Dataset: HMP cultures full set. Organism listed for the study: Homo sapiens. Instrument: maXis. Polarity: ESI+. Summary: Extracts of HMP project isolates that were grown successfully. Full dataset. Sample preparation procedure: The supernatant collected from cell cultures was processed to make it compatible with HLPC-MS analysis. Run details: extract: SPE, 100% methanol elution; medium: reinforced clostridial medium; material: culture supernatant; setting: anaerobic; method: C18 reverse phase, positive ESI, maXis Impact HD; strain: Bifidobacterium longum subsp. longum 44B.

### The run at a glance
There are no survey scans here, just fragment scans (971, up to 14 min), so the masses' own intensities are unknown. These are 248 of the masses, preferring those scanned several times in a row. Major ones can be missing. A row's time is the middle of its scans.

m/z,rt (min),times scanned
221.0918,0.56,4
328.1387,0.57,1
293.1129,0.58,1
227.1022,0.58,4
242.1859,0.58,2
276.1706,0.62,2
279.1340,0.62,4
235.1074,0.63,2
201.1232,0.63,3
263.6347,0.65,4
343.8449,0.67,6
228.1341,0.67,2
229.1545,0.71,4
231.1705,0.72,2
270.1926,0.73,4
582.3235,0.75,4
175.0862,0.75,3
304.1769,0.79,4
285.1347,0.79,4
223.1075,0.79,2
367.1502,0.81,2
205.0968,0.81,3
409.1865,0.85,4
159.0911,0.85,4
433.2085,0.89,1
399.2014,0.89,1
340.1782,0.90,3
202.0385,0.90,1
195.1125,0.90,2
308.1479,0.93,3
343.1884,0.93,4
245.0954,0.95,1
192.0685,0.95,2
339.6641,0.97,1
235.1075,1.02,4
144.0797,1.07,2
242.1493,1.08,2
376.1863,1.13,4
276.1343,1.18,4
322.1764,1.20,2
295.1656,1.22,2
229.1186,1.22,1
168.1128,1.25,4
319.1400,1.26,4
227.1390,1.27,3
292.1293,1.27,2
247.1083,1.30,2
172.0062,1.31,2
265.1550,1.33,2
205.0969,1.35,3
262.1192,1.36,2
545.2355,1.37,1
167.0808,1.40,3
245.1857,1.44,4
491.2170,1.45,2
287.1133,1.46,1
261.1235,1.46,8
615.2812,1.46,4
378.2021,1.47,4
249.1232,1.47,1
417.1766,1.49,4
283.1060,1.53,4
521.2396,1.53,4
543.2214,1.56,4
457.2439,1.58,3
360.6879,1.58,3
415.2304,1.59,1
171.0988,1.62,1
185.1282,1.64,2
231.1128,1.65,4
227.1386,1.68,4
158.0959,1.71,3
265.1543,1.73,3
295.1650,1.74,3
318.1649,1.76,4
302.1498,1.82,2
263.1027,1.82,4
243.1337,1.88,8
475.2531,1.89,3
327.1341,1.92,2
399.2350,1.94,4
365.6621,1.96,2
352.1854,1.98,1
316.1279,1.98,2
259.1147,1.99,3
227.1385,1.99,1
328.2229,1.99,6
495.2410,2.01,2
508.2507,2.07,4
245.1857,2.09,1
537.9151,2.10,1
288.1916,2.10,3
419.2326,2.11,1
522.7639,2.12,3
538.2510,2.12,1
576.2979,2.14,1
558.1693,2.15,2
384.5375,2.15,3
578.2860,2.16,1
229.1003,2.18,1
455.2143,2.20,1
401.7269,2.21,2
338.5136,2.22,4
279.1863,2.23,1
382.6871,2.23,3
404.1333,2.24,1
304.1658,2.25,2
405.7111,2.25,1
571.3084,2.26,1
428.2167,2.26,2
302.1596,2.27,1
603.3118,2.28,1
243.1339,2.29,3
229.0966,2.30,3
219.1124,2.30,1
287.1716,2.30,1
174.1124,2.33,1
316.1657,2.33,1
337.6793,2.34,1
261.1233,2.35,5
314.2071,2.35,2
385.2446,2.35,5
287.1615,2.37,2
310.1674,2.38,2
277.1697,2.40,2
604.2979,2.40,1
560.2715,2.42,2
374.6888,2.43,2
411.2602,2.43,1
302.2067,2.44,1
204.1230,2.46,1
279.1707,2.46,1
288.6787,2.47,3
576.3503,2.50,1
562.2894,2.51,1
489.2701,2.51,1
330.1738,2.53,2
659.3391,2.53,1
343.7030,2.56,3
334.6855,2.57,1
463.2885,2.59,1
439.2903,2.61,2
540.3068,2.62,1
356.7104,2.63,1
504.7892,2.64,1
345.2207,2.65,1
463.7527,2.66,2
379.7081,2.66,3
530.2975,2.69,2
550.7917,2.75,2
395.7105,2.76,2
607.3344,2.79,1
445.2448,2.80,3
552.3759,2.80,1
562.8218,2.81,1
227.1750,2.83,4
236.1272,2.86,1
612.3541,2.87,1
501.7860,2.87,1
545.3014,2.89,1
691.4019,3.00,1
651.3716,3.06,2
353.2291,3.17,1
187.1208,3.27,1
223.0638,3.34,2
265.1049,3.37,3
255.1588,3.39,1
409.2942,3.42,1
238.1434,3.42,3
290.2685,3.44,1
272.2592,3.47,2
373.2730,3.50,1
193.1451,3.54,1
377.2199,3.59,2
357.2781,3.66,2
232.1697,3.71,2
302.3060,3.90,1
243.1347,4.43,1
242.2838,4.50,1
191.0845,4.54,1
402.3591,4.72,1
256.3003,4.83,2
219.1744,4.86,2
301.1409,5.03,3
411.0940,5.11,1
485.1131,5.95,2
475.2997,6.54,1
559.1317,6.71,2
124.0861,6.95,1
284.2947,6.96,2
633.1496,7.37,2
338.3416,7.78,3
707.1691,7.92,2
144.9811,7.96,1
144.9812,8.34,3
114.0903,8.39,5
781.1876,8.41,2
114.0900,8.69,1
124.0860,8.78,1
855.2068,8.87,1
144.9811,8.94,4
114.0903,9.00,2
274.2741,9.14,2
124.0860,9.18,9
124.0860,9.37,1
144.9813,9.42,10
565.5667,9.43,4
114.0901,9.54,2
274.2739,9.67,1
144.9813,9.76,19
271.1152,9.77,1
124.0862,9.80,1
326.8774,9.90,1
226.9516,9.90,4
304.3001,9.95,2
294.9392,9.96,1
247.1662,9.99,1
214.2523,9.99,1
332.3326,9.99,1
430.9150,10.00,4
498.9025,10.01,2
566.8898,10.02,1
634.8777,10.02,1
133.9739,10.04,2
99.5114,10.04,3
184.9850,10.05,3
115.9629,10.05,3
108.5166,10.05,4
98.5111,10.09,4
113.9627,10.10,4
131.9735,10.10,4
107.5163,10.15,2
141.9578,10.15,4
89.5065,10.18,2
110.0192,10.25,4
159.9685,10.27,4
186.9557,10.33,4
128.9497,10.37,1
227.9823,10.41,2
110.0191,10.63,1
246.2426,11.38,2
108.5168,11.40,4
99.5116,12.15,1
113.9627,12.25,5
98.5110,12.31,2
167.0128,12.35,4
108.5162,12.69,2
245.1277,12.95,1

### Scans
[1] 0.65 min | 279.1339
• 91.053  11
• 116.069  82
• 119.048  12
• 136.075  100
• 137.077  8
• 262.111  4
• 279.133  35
Level 2: tyrosyl-proline | C14H18N2O4 | [M+H]+ | C1CCN(C(=O)C(N)Cc2ccc(O)cc2)C1C(=O)O Stereochemistry is not determined.
Annotated peaks: 91.053: C7H7+ benzyl/tropylium; 116.069: C5H10NO2+ (C9H9NO2 lost); 119.048: C8H7O+ (C6H12N2O3 lost); 136.075: C8H10NO+ tyrosine immonium; 279.133: C14H19N2O4+ precursor

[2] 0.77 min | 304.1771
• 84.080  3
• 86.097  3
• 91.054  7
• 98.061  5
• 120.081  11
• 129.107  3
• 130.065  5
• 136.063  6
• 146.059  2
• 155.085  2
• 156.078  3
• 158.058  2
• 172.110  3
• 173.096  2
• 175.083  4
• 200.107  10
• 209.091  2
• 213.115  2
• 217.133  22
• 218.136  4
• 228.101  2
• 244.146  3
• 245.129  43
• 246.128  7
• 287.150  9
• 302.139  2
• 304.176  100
Likely N=C(N)NCCCC1NC(=O)C(Cc2ccccc2)NC1=O or a close isomer (C15H21N5O2, [M+H]+). Class: Carboxylic acids and derivatives.
Annotated peaks: 84.080: C5H10N+; 86.097: C5H12N+; 91.054: C7H7+; 98.061: C5H8NO+; 120.081: C8H10N+ (C7H12N4O2 lost); 130.065: C9H8N+ (C6H14N4O2 lost); 136.063: C7H8N2O+•; 146.059: C9H8NO+ (C6H14N4O lost); 155.085: C12H11+ (C3H11N5O2 lost); 173.096: C12H13O+ (C3H9N5O lost); 175.083: C8H9N5+•; 200.107: C13H14NO+ (C2H8N4O lost); 217.133: C13H17N2O+ (C2H5N3O lost); 245.129: C14H17N2O2+ (CH5N3 lost); 287.150: C15H19N4O2+ (NH3 lost); 304.176: C15H22N5O2+ precursor

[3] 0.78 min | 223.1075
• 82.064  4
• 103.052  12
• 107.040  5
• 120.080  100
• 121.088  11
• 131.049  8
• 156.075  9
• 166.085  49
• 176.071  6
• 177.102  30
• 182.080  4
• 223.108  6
Formula C11H14N2O3, ion [M+H]+. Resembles Glycyl-L-phenylalanine (c1ccccc1CC(NC(=O)CN)C(=O)O) but not peak for peak; possibly an isomer.
Annotated peaks: 120.080: C8H10N+ (C3H5NO3 lost); 121.088: C8H11N+•; 131.049: C9H7O+ (C2H8N2O2 lost); 166.085: C9H12NO2+ (C2H3NO lost); 177.102: C10H13N2O+ (CH2O2 lost); 223.108: C11H15N2O3+ precursor

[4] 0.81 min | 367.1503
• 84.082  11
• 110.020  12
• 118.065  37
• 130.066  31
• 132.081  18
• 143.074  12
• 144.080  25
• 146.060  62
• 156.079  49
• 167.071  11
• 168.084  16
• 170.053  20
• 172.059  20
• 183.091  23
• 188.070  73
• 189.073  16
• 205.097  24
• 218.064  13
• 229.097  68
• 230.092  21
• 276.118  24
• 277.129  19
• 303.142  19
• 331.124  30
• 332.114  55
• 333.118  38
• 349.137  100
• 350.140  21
Likely 1-beta-D-Glucopyranosyl-L-tryptophan, NC(Cc1cn(C2OC(CO)C(O)C(O)C2O)c2ccccc12)C(=O)O or a close isomer (C17H22N2O7, [M+H]+).
Annotated peaks: 118.065: C8H8N+; 132.081: C9H10N+; 144.080: C10H10N+; 146.060: C9H8NO+; 156.079: C11H10N+; 167.071: C12H9N+•; 172.059: C7H10NO4+ (C10H13NO3 lost); 183.091: C12H11N2+ (C5H12O7 lost); 188.070: C11H10NO2+ (C6H13NO5 lost); 205.097: C11H13N2O2+ (C6H10O5 lost); 218.064: C8H12NO6+ (C9H11NO lost); 229.097: C13H13N2O2+ (C4H10O5 lost); 230.092: C14H14O3+•; 333.118: C17H19NO6+•; 349.137: C17H21N2O6+ (H2O lost)
Structure candidates for C17H22N2O7 [M+H]+, most likely first: 19% 1-beta-D-Glucopyranosyl-L-tryptophan, NC(Cc1cn(C2OC(CO)C(O)C(O)C2O)c2ccccc12)C(=O)O; 11% Tryptophan 2-C-mannoside, NC(Cc1c(C2OC(CO)C(O)C(O)C2O)[nH]c2ccccc12)C(=O)O; 70% other

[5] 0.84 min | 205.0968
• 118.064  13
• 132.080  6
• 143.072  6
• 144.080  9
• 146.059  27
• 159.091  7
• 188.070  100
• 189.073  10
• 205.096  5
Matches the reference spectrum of Tryptophan. Formula C11H12N2O2, ion [M+H]+, structure c1(CC(N)C(=O)O)c[nH]c2ccccc12. Alternative with the same formula: O=C(O)CNCc1c[nH]c2ccccc12.
Annotated peaks: 118.064: C8H8N+ (C3H5NO2 lost); 132.080: C9H10N+ (C2H3NO2 lost); 144.080: C10H10N+ (CH3NO2 lost); 146.059: C9H8NO+ (C2H5NO lost); 159.091: C10H11N2+ (CH2O2 lost); 188.070: C11H10NO2+ (NH3 lost); 205.096: C11H13N2O2+ precursor

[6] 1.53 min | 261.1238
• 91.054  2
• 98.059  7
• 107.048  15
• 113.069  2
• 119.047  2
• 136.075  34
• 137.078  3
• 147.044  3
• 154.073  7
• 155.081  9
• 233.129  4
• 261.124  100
[M+H]+, C14H16N2O3, O=C1C(Cc2ccc(O)cc2)N=C(O)C2CCCN12, cyclo(tyrosyl-prolyl) [level 2].
Annotated peaks: 91.054: C7H7+ benzyl/tropylium; 98.059: C5H8NO+ (C9H9NO2 lost); 107.048: C7H7O+ hydroxybenzyl; 113.069: C5H9N2O+ (C9H8O2 lost); 136.075: C8H10NO+ tyrosine immonium; 147.044: C9H7O2+ (C5H10N2O lost); 154.073: C7H10N2O2+•; 155.081: C7H11N2O2+ (C7H6O lost); 233.129: C13H17N2O2+ (CO lost); 261.124: C14H17N2O3+ precursor

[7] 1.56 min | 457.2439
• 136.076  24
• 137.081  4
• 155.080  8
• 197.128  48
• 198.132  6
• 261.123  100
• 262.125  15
Tentatively Mabetailiamide, CC(C)C1NC(=O)C2CCCN2C(=O)C(Cc2ccc(O)cc2)NC(=O)C2CCCN2C1=O or a related isomer (C24H32N4O5, [M+H]+). Class: Carboxylic acids and derivatives.
Annotated peaks: 136.076: C8H10NO+; 155.080: C7H11N2O2+; 197.128: C10H17N2O2+; 261.123: C14H17N2O3+ (C10H16N2O2 lost)

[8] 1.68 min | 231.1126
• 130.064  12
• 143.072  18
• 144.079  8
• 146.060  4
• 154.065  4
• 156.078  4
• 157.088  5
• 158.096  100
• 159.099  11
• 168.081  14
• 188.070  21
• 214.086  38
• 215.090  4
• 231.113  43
Tetrahydroharman-3-carboxylic acid, C13H14N2O2, [M+H]+, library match (level 2). SMILES CC1NC(C(=O)O)Cc2c1[nH]c1ccccc21.
Annotated peaks: 130.064: C9H8N+ indolylmethyl (quinolinium); 143.072: C10H9N+•; 146.060: C9H8NO+ (C4H7NO lost); 154.065: C11H8N+ (C2H7NO2 lost); 158.096: C11H12N+ (C2H3NO2 lost); 168.081: C12H10N+ (CH5NO2 lost); 188.070: C11H10NO2+ (C2H5N lost); 214.086: C13H12NO2+ (NH3 lost); 231.113: C13H15N2O2+ precursor

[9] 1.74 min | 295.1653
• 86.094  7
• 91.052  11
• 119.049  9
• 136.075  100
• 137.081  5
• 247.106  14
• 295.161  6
[M+H]+ of C15H22N2O4: H-Tyr-Leu-OH, CC(C)CC(NC(=O)C(N)Cc1ccc(O)cc1)C(=O)O, or an isomer much like it.
Annotated peaks: 119.049: C8H7O+ (C7H16N2O3 lost); 136.075: C8H10NO+ (C7H13NO3 lost); 247.106: C13H15N2O3+; 295.161: C15H23N2O4+ precursor
Structure candidates for C15H22N2O4 [M+H]+, most likely first: 38% H-Tyr-Leu-OH, CC(C)CC(NC(=O)C(N)Cc1ccc(O)cc1)C(=O)O; 9% H-Tyr-Ile-OH, CCC(C)C(NC(=O)C(N)Cc1ccc(O)cc1)C(=O)O; 53% other

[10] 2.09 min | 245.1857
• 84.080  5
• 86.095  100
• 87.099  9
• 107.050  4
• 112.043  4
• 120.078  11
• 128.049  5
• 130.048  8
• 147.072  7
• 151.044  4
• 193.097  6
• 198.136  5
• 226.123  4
Likely H-Ile-Leu-OH, CCC(C)C(N)C(=O)NC(CC(C)C)C(=O)O or a close isomer (C12H24N2O3, [M+H]+).
Annotated peaks: 84.080: C5H10N+ (C7H15NO3 lost); 86.095: C5H12N+ (C7H13NO3 lost); 130.048: C5H8NO3+ (C7H17N lost)

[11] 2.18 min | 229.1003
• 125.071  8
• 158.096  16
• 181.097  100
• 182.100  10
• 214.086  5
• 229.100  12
Tentatively cyclo(methionylpropyl), CSCCC1NC(=O)C2CCCN2C1=O or a related isomer (C10H16N2O2S, [M+H]+). Class: Carboxylic acids and derivatives.
Annotated peaks: 125.071: C6H9N2O+ (C4H8OS lost); 181.097: C9H13N2O2+ (CH4S lost); 229.100: C10H17N2O2S+ precursor

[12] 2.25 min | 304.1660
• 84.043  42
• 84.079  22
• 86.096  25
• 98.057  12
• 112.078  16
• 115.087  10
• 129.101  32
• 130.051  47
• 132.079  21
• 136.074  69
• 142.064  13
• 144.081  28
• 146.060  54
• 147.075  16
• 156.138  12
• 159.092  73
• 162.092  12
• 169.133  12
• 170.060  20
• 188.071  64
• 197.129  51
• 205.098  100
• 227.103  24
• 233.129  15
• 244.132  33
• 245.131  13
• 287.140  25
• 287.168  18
Likely Val-trp, CC(C)C(N)C(=O)NC(Cc1c[nH]c2ccccc12)C(=O)O or a close isomer (C16H21N3O3, [M+H]+). Class: Carboxylic acids and derivatives.
Annotated peaks: 84.043: C4H6NO+; 84.079: C5H10N+; 86.096: C5H12N+; 115.087: C5H11N2O+ (C11H11NO2 lost); 129.101: C6H13N2O+ (C10H9NO2 lost); 130.051: C8H6N2+•; 142.064: C10H8N+ (C6H14N2O3 lost); 144.081: C10H10N+ (C6H12N2O3 lost); 146.060: C9H8NO+ (C7H14N2O2 lost); 147.075: C5H11N2O3+ (C11H11N lost); 156.138: C9H18NO+ (C7H4N2O2 lost); 159.092: C10H11N2+ (C6H11NO3 lost); 169.133: C9H17N2O+ (C7H5NO2 lost); 170.060: C11H8NO+ (C5H14N2O2 lost); 188.071: C11H10NO2+ (C5H12N2O lost); 197.129: C10H17N2O2+ (C6H5NO lost); 205.098: C11H13N2O2+ (C5H9NO lost); 227.103: C13H13N3O+•; 233.129: C13H17N2O2+ (C3H5NO lost); 244.132: C15H18NO2+ (CH4N2O lost)
Structure candidates for C16H21N3O3 [M+H]+, most likely first: 18% Val-trp, CC(C)C(N)C(=O)NC(Cc1c[nH]c2ccccc12)C(=O)O; 9% 2-(2-aminopentanoylamino)-3-(1H-indol-3-yl)propanoic acid, CCCC(N)C(=O)NC(Cc1c[nH]c2ccccc12)C(=O)O; 4% tryptophylvaline, CC(C)C(NC(=O)C(N)Cc1c[nH]c2ccccc12)C(=O)O; 69% other

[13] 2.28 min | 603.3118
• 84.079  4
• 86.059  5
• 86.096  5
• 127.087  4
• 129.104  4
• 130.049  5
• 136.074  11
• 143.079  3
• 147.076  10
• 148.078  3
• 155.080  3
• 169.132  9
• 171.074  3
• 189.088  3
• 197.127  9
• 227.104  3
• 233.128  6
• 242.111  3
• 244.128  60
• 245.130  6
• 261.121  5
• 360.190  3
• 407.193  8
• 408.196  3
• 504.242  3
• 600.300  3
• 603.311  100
Likely CC(C)C(N)C(=O)N1CCCC1C(=O)NC(Cc1ccc(O)cc1)C(=O)N1CCCC1C(=O)NC(CCC(N)=O)C(=O)O or a close isomer (C29H42N6O8, [M+H]+).
Annotated peaks: 86.059: C4H8NO+; 86.096: C5H12N+; 127.087: C6H11N2O+; 130.049: C5H8NO3+; 136.074: C8H10NO+; 147.076: C5H11N2O3+; 155.080: C7H11N2O2+; 169.132: C9H17N2O+; 197.127: C10H17N2O2+; 227.104: C11H11N6+; 233.128: C13H17N2O2+; 244.128: C10H18N3O4+; 360.190: C19H26N3O4+; 504.242: C24H34N5O7+ (C5H9NO lost); 603.311: C29H43N6O8+ precursor

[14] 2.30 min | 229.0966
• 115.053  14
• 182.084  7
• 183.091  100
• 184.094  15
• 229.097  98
Likely CC1=NC(C(=O)O)Cc2c1[nH]c1ccccc21 (C13H12N2O2, [M+H]+).
Annotated peaks: 115.053: C9H7+ (C4H6N2O2 lost); 183.091: C12H11N2+ (CH2O2 lost); 229.097: C13H13N2O2+ precursor
Structure candidates for C13H12N2O2 [M+H]+, most likely first: 72% CC1=NC(C(=O)O)Cc2c1[nH]c1ccccc21; 28% other

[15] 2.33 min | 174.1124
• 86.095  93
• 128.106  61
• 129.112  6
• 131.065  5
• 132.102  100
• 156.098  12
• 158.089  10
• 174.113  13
Neutral formula C8H15NO3 ([M+H]+); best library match N-acetyl-l-leucine, SMILES CC(=O)NC(CC(C)C)C(=O)O. Regioisomers cannot be ruled out by MS2.
Annotated peaks: 86.095: C5H12N+ (C3H4O3 lost); 128.106: C7H14NO+ (CH2O2 lost); 132.102: C6H14NO2+ (C2H2O lost); 174.113: C8H16NO3+ precursor

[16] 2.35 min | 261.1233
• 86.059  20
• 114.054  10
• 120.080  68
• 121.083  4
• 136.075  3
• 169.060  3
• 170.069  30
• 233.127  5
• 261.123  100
C14H16N2O3, [M+H]+: cyclo(Phe-4-Hyp) or an isomer (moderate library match). O=C1NC(Cc2ccccc2)C(=O)N2CC(O)CC12.
Annotated peaks: 114.054: C5H8NO2+ (C9H9NO lost); 120.080: C8H10N+ (C6H7NO3 lost); 170.069: C7H10N2O3+•; 233.127: C13H17N2O2+ (CO lost); 261.123: C14H17N2O3+ precursor

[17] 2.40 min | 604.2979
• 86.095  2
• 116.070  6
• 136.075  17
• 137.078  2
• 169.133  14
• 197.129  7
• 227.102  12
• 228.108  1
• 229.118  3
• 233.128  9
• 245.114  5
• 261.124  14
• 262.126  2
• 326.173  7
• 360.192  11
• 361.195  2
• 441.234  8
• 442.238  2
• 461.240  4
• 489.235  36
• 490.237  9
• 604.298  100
Likely beta-casochemotide-1, CC(C)C(NC(=O)C1CCCN1C(=O)C(N)Cc1ccc(O)cc1)C(=O)NC(CCC(=O)O)C(=O)N1CCCC1C(=O)O or a close isomer (C29H41N5O9, [M+H]+).
Annotated peaks: 86.095: C5H12N+; 116.070: C5H10NO2+; 136.075: C8H10NO+; 169.133: C9H17N2O+; 197.129: C10H17N2O2+; 227.102: C10H15N2O4+; 229.118: C10H17N2O4+; 233.128: C13H17N2O2+; 245.114: C10H17N2O5+; 261.124: C14H17N2O3+; 326.173: C20H24NO3+; 604.298: C29H42N5O9+ precursor

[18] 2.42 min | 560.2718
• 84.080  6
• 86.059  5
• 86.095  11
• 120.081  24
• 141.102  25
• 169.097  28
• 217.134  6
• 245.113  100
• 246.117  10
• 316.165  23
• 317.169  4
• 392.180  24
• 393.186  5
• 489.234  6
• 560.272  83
Likely CC(N)C(=O)N1CCCC1C(=O)NC(Cc1ccccc1)C(=O)N1CCCC1C(=O)NC(CCC(=O)O)C(=O)O or a close isomer (C27H37N5O8, [M+H]+). Class: Polypeptides.
Annotated peaks: 84.080: C5H10N+; 86.059: C4H8NO+; 86.095: C5H12N+; 120.081: C8H10N+; 141.102: C7H13N2O+; 169.097: C8H13N2O2+; 217.134: C13H17N2O+; 245.113: C10H17N2O5+; 316.165: C17H22N3O3+; 392.180: C19H26N3O6+ (C8H12N2O2 lost); 489.234: C24H33N4O7+ (C3H5NO lost); 560.272: C27H38N5O8+ precursor

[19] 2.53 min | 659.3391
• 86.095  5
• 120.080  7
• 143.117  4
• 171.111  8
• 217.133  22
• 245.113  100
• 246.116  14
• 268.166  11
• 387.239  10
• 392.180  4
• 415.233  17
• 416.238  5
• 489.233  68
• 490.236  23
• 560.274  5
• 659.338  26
Likely CC(NC(=O)C(N)C(C)C)C(=O)N1CCCC1C(=O)NC(Cc1ccccc1)C(=O)N1CCCC1C(=O)NC(CCC(=O)O)C(=O)O or a close isomer (C32H46N6O9, [M+H]+).
Annotated peaks: 86.095: C5H12N+; 120.080: C8H10N+; 143.117: C7H15N2O+; 217.133: C13H17N2O+; 392.180: C19H26N3O6+; 659.338: C32H47N6O9+ precursor

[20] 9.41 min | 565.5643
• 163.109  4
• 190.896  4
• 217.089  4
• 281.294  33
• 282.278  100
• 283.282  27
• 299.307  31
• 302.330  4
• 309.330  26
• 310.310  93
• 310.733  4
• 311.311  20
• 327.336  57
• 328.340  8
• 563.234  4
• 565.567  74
Likely N-[2-(hexadecanoylamino)ethyl]octadecanamide, CCCCCCCCCCCCCCCCCC(=O)NCCNC(=O)CCCCCCCCCCCCCCC or a close isomer (C36H72N2O2, [M+H]+). A better scan would help confirm this.
Annotated peaks: 281.294: C18H37N2+; 282.278: C18H36NO+; 310.310: C20H40NO+; 327.336: C20H43N2O+; 565.567: C36H73N2O2+ precursor

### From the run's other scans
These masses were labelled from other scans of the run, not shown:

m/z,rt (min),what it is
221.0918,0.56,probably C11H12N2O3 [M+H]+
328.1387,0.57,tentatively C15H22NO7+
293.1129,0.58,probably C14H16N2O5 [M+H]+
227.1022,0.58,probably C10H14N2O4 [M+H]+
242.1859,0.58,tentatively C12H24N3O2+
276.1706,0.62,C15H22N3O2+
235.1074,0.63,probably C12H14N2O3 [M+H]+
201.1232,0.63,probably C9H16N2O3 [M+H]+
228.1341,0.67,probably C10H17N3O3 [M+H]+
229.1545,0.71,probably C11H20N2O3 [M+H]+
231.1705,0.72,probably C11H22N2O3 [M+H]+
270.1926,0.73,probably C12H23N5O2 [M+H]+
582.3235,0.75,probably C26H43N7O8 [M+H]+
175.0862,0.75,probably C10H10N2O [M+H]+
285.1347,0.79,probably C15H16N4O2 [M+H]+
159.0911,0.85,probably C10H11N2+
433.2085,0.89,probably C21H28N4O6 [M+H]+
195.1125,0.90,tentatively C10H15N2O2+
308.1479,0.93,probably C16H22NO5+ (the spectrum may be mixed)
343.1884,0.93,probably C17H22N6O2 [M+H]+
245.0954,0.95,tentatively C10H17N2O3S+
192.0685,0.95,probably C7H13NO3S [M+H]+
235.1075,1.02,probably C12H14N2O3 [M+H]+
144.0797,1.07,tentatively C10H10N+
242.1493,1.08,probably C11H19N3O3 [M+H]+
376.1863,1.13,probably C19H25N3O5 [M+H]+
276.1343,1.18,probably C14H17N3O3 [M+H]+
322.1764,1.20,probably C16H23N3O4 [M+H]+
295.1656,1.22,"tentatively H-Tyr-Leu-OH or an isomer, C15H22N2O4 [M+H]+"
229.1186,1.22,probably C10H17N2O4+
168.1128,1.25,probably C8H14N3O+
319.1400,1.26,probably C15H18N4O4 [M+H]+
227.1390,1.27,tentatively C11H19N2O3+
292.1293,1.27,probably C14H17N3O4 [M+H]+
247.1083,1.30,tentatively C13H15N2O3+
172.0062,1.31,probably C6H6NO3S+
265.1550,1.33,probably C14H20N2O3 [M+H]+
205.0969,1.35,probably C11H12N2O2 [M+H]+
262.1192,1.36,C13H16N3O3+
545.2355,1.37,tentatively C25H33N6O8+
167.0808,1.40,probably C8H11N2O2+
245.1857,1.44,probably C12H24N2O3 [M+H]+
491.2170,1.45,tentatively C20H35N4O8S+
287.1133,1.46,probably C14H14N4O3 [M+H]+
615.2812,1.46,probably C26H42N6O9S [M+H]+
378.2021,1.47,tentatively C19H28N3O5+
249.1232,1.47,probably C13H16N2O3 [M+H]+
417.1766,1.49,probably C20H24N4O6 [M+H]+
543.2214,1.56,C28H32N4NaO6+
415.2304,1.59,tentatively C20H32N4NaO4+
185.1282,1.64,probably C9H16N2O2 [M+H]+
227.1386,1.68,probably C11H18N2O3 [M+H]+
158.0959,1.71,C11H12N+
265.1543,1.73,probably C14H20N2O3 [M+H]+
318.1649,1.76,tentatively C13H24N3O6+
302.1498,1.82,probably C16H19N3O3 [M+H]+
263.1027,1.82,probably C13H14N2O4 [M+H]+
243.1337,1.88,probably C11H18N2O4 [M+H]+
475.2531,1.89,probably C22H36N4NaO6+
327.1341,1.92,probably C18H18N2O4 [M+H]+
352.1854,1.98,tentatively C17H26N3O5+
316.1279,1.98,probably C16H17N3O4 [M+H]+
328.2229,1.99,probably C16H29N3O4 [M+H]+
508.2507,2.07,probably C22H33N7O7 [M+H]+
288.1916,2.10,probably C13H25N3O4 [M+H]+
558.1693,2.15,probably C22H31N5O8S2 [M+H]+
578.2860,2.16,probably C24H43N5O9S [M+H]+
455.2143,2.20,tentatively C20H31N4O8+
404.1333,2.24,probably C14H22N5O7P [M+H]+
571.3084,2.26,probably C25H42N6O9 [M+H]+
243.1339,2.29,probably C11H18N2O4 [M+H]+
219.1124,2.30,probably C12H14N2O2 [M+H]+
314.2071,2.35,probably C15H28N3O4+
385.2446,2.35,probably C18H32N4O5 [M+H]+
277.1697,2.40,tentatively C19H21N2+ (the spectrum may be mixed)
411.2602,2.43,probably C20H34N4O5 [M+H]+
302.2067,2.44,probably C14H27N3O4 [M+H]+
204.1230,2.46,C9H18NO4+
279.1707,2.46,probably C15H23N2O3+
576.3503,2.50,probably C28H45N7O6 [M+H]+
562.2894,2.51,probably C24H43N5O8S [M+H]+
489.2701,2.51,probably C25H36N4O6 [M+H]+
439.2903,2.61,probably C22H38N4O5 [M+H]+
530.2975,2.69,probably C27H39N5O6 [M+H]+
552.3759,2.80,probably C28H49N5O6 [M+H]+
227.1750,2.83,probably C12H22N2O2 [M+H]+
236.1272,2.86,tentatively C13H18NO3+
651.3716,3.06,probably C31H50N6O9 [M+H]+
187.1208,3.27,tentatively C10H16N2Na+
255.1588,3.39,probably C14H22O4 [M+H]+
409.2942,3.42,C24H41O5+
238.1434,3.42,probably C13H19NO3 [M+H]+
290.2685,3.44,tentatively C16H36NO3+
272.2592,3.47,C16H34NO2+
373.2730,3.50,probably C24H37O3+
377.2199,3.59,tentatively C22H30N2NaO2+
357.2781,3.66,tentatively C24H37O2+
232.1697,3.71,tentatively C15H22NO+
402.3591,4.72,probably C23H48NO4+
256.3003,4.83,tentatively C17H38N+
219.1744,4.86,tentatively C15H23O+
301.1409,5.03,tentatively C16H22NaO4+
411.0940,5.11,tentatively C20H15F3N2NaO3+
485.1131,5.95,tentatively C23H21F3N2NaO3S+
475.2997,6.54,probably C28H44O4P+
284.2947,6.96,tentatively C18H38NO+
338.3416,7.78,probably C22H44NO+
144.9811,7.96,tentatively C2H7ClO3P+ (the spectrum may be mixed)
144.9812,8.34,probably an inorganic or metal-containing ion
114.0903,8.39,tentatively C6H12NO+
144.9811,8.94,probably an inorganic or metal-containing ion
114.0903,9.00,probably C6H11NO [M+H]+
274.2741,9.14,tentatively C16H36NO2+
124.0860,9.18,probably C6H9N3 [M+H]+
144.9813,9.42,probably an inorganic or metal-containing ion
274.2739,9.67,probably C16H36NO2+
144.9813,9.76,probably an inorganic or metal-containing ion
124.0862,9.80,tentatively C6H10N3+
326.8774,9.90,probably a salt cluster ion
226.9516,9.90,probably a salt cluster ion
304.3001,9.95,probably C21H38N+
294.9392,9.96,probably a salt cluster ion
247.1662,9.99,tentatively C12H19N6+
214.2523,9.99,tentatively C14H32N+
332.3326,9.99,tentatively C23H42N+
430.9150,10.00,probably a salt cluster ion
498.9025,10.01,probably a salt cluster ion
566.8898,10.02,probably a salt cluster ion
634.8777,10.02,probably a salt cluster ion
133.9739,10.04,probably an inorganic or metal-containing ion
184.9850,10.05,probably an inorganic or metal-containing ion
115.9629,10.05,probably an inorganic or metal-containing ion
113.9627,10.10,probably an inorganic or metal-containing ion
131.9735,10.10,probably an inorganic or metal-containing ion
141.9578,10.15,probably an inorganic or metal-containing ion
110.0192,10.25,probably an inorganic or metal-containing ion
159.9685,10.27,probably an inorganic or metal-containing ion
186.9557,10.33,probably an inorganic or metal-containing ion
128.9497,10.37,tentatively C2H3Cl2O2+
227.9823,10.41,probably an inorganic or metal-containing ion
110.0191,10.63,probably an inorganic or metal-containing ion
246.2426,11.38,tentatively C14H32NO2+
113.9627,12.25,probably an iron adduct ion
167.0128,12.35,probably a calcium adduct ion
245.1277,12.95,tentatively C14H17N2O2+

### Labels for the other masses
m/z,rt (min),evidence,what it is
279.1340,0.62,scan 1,"putatively tyrosyl-proline, C14H18N2O4 [M+H]+"
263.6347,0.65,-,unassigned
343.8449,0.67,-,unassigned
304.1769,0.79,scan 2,"likely N=C(N)NCCCC1NC(=O)C(Cc2ccccc2)NC1=O or an isomer, C15H21N5O2 [M+H]+"
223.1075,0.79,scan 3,"tentatively Glycyl-L-phenylalanine or an isomer, C11H14N2O3 [M+H]+"
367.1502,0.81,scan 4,"likely 1-beta-D-Glucopyranosyl-L-tryptophan or an isomer, C17H22N2O7 [M+H]+"
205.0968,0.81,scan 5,"putatively Tryptophan or an isomer, C11H12N2O2 [M+H]+"
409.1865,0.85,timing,probably [2M+H]+ of the molecule that gives 205.0968 (putatively Tryptophan or an isomer)
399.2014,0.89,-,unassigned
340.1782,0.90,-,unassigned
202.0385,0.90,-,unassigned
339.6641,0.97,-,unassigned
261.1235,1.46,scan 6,"putatively cyclo(tyrosyl-prolyl), C14H16N2O3 [M+H]+"
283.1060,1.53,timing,probably [M+Na]+ of the molecule that gives 261.1235 (putatively cyclo(tyrosyl-prolyl))
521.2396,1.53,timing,probably [2M+H]+ of the molecule that gives 261.1235 (putatively cyclo(tyrosyl-prolyl))
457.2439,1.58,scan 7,"tentatively Mabetailiamide or an isomer, C24H32N4O5 [M+H]+"
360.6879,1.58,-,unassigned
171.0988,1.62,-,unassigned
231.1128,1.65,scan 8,"putatively Tetrahydroharman-3-carboxylic acid, C13H14N2O2 [M+H]+"
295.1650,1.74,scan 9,"H-Tyr-Leu-OH or an isomer, C15H22N2O4 [M+H]+"
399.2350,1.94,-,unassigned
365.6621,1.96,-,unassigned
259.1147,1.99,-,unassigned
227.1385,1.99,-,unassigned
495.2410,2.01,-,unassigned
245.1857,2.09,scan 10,"likely H-Ile-Leu-OH or an isomer, C12H24N2O3 [M+H]+"
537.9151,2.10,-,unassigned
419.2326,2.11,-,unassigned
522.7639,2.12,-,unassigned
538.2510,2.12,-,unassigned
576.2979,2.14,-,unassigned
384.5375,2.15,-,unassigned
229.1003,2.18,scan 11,"tentatively cyclo(methionylpropyl) or an isomer, C10H16N2O2S [M+H]+"
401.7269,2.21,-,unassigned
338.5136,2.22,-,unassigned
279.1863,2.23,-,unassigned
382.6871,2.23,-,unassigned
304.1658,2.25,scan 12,"likely Val-trp or an isomer, C16H21N3O3 [M+H]+"
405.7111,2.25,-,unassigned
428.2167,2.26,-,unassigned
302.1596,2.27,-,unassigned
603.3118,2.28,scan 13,"likely CC(C)C(N)C(=O)N1CCCC1C(=O)NC(Cc1ccc(O)cc1)C(=O)N1CCCC1C(=O)NC(CCC(N)=O)C(=O)O or an isomer, C29H42N6O8 [M+H]+"
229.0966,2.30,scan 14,"likely CC1=NC(C(=O)O)Cc2c1[nH]c1ccccc21, C13H12N2O2 [M+H]+"
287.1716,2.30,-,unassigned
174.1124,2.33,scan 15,"putatively N-acetyl-l-leucine or an isomer, C8H15NO3 [M+H]+"
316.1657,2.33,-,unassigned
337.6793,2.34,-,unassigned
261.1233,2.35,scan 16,"tentatively cyclo(Phe-4-Hyp) or an isomer, C14H16N2O3 [M+H]+"
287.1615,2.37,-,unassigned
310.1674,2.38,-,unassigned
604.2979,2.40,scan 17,"likely beta-casochemotide-1 or an isomer, C29H41N5O9 [M+H]+"
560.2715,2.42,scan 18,"likely CC(N)C(=O)N1CCCC1C(=O)NC(Cc1ccccc1)C(=O)N1CCCC1C(=O)NC(CCC(=O)O)C(=O)O or an isomer, C27H37N5O8 [M+H]+"
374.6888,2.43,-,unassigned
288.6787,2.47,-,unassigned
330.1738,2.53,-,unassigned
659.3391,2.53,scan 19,"likely CC(NC(=O)C(N)C(C)C)C(=O)N1CCCC1C(=O)NC(Cc1ccccc1)C(=O)N1CCCC1C(=O)NC(CCC(=O)O)C(=O)O or an isomer, C32H46N6O9 [M+H]+"
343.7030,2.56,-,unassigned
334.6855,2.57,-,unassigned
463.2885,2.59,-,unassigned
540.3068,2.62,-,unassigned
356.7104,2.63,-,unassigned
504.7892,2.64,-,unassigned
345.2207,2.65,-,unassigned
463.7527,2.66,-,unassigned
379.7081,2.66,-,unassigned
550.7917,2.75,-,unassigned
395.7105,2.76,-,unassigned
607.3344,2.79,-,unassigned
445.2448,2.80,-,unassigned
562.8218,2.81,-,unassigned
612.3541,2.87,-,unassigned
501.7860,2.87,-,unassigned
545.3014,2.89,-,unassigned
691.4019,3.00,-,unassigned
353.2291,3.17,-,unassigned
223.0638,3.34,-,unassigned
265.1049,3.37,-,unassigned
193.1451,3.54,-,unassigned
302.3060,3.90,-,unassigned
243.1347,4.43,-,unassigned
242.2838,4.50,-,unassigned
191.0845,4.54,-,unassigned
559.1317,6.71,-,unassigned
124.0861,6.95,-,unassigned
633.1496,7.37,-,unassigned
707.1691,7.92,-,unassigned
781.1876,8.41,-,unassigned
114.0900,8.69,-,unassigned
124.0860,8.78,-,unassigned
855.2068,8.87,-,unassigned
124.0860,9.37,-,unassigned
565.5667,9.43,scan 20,"likely N-[2-(hexadecanoylamino)ethyl]octadecanamide or an isomer, C36H72N2O2 [M+H]+, usually a lab contaminant"
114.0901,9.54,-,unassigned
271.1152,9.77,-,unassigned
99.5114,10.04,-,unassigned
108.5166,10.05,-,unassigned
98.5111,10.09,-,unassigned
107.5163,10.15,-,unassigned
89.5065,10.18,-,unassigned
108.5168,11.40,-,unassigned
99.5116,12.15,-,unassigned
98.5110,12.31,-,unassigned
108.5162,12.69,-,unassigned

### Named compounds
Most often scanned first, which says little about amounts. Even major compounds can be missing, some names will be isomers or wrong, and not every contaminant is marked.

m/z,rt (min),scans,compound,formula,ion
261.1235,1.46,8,putatively cyclo(tyrosyl-prolyl),C14H16N2O3,[M+H]+
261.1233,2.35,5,tentatively cyclo(Phe-4-Hyp) or an isomer,C14H16N2O3,[M+H]+
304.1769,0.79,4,likely N=C(N)NCCCC1NC(=O)C(Cc2ccccc2)NC1=O or an isomer,C15H21N5O2,[M+H]+
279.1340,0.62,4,putatively tyrosyl-proline,C14H18N2O4,[M+H]+
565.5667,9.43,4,"likely N-[2-(hexadecanoylamino)ethyl]octadecanamide or an isomer, usually a lab contaminant",C36H72N2O2,[M+H]+
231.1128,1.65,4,putatively Tetrahydroharman-3-carboxylic acid,C13H14N2O2,[M+H]+
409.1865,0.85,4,putatively Tryptophan or an isomer,C11H12N2O2,probably [2M+H]+
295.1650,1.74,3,H-Tyr-Leu-OH or an isomer,C15H22N2O4,[M+H]+
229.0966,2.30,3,likely CC1=NC(C(=O)O)Cc2c1[nH]c1ccccc21,C13H12N2O2,[M+H]+
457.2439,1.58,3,tentatively Mabetailiamide or an isomer,C24H32N4O5,[M+H]+
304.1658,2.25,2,likely Val-trp or an isomer,C16H21N3O3,[M+H]+
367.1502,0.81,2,likely 1-beta-D-Glucopyranosyl-L-tryptophan or an isomer,C17H22N2O7,[M+H]+
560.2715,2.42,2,likely CC(N)C(=O)N1CCCC1C(=O)NC(Cc1ccccc1)C(=O)N1CCCC1C(=O)NC(CCC(=O)O)C(=O)O or an isomer,C27H37N5O8,[M+H]+
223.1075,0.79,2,tentatively Glycyl-L-phenylalanine or an isomer,C11H14N2O3,[M+H]+
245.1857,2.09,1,likely H-Ile-Leu-OH or an isomer,C12H24N2O3,[M+H]+
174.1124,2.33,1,putatively N-acetyl-l-leucine or an isomer,C8H15NO3,[M+H]+
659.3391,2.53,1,likely CC(NC(=O)C(N)C(C)C)C(=O)N1CCCC1C(=O)NC(Cc1ccccc1)C(=O)N1CCCC1C(=O)NC(CCC(=O)O)C(=O)O or an isomer,C32H46N6O9,[M+H]+
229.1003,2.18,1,tentatively cyclo(methionylpropyl) or an isomer,C10H16N2O2S,[M+H]+
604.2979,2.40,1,likely beta-casochemotide-1 or an isomer,C29H41N5O9,[M+H]+
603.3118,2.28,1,likely CC(C)C(N)C(=O)N1CCCC1C(=O)NC(Cc1ccc(O)cc1)C(=O)N1CCCC1C(=O)NC(CCC(N)=O)C(=O)O or an isomer,C29H42N6O8,[M+H]+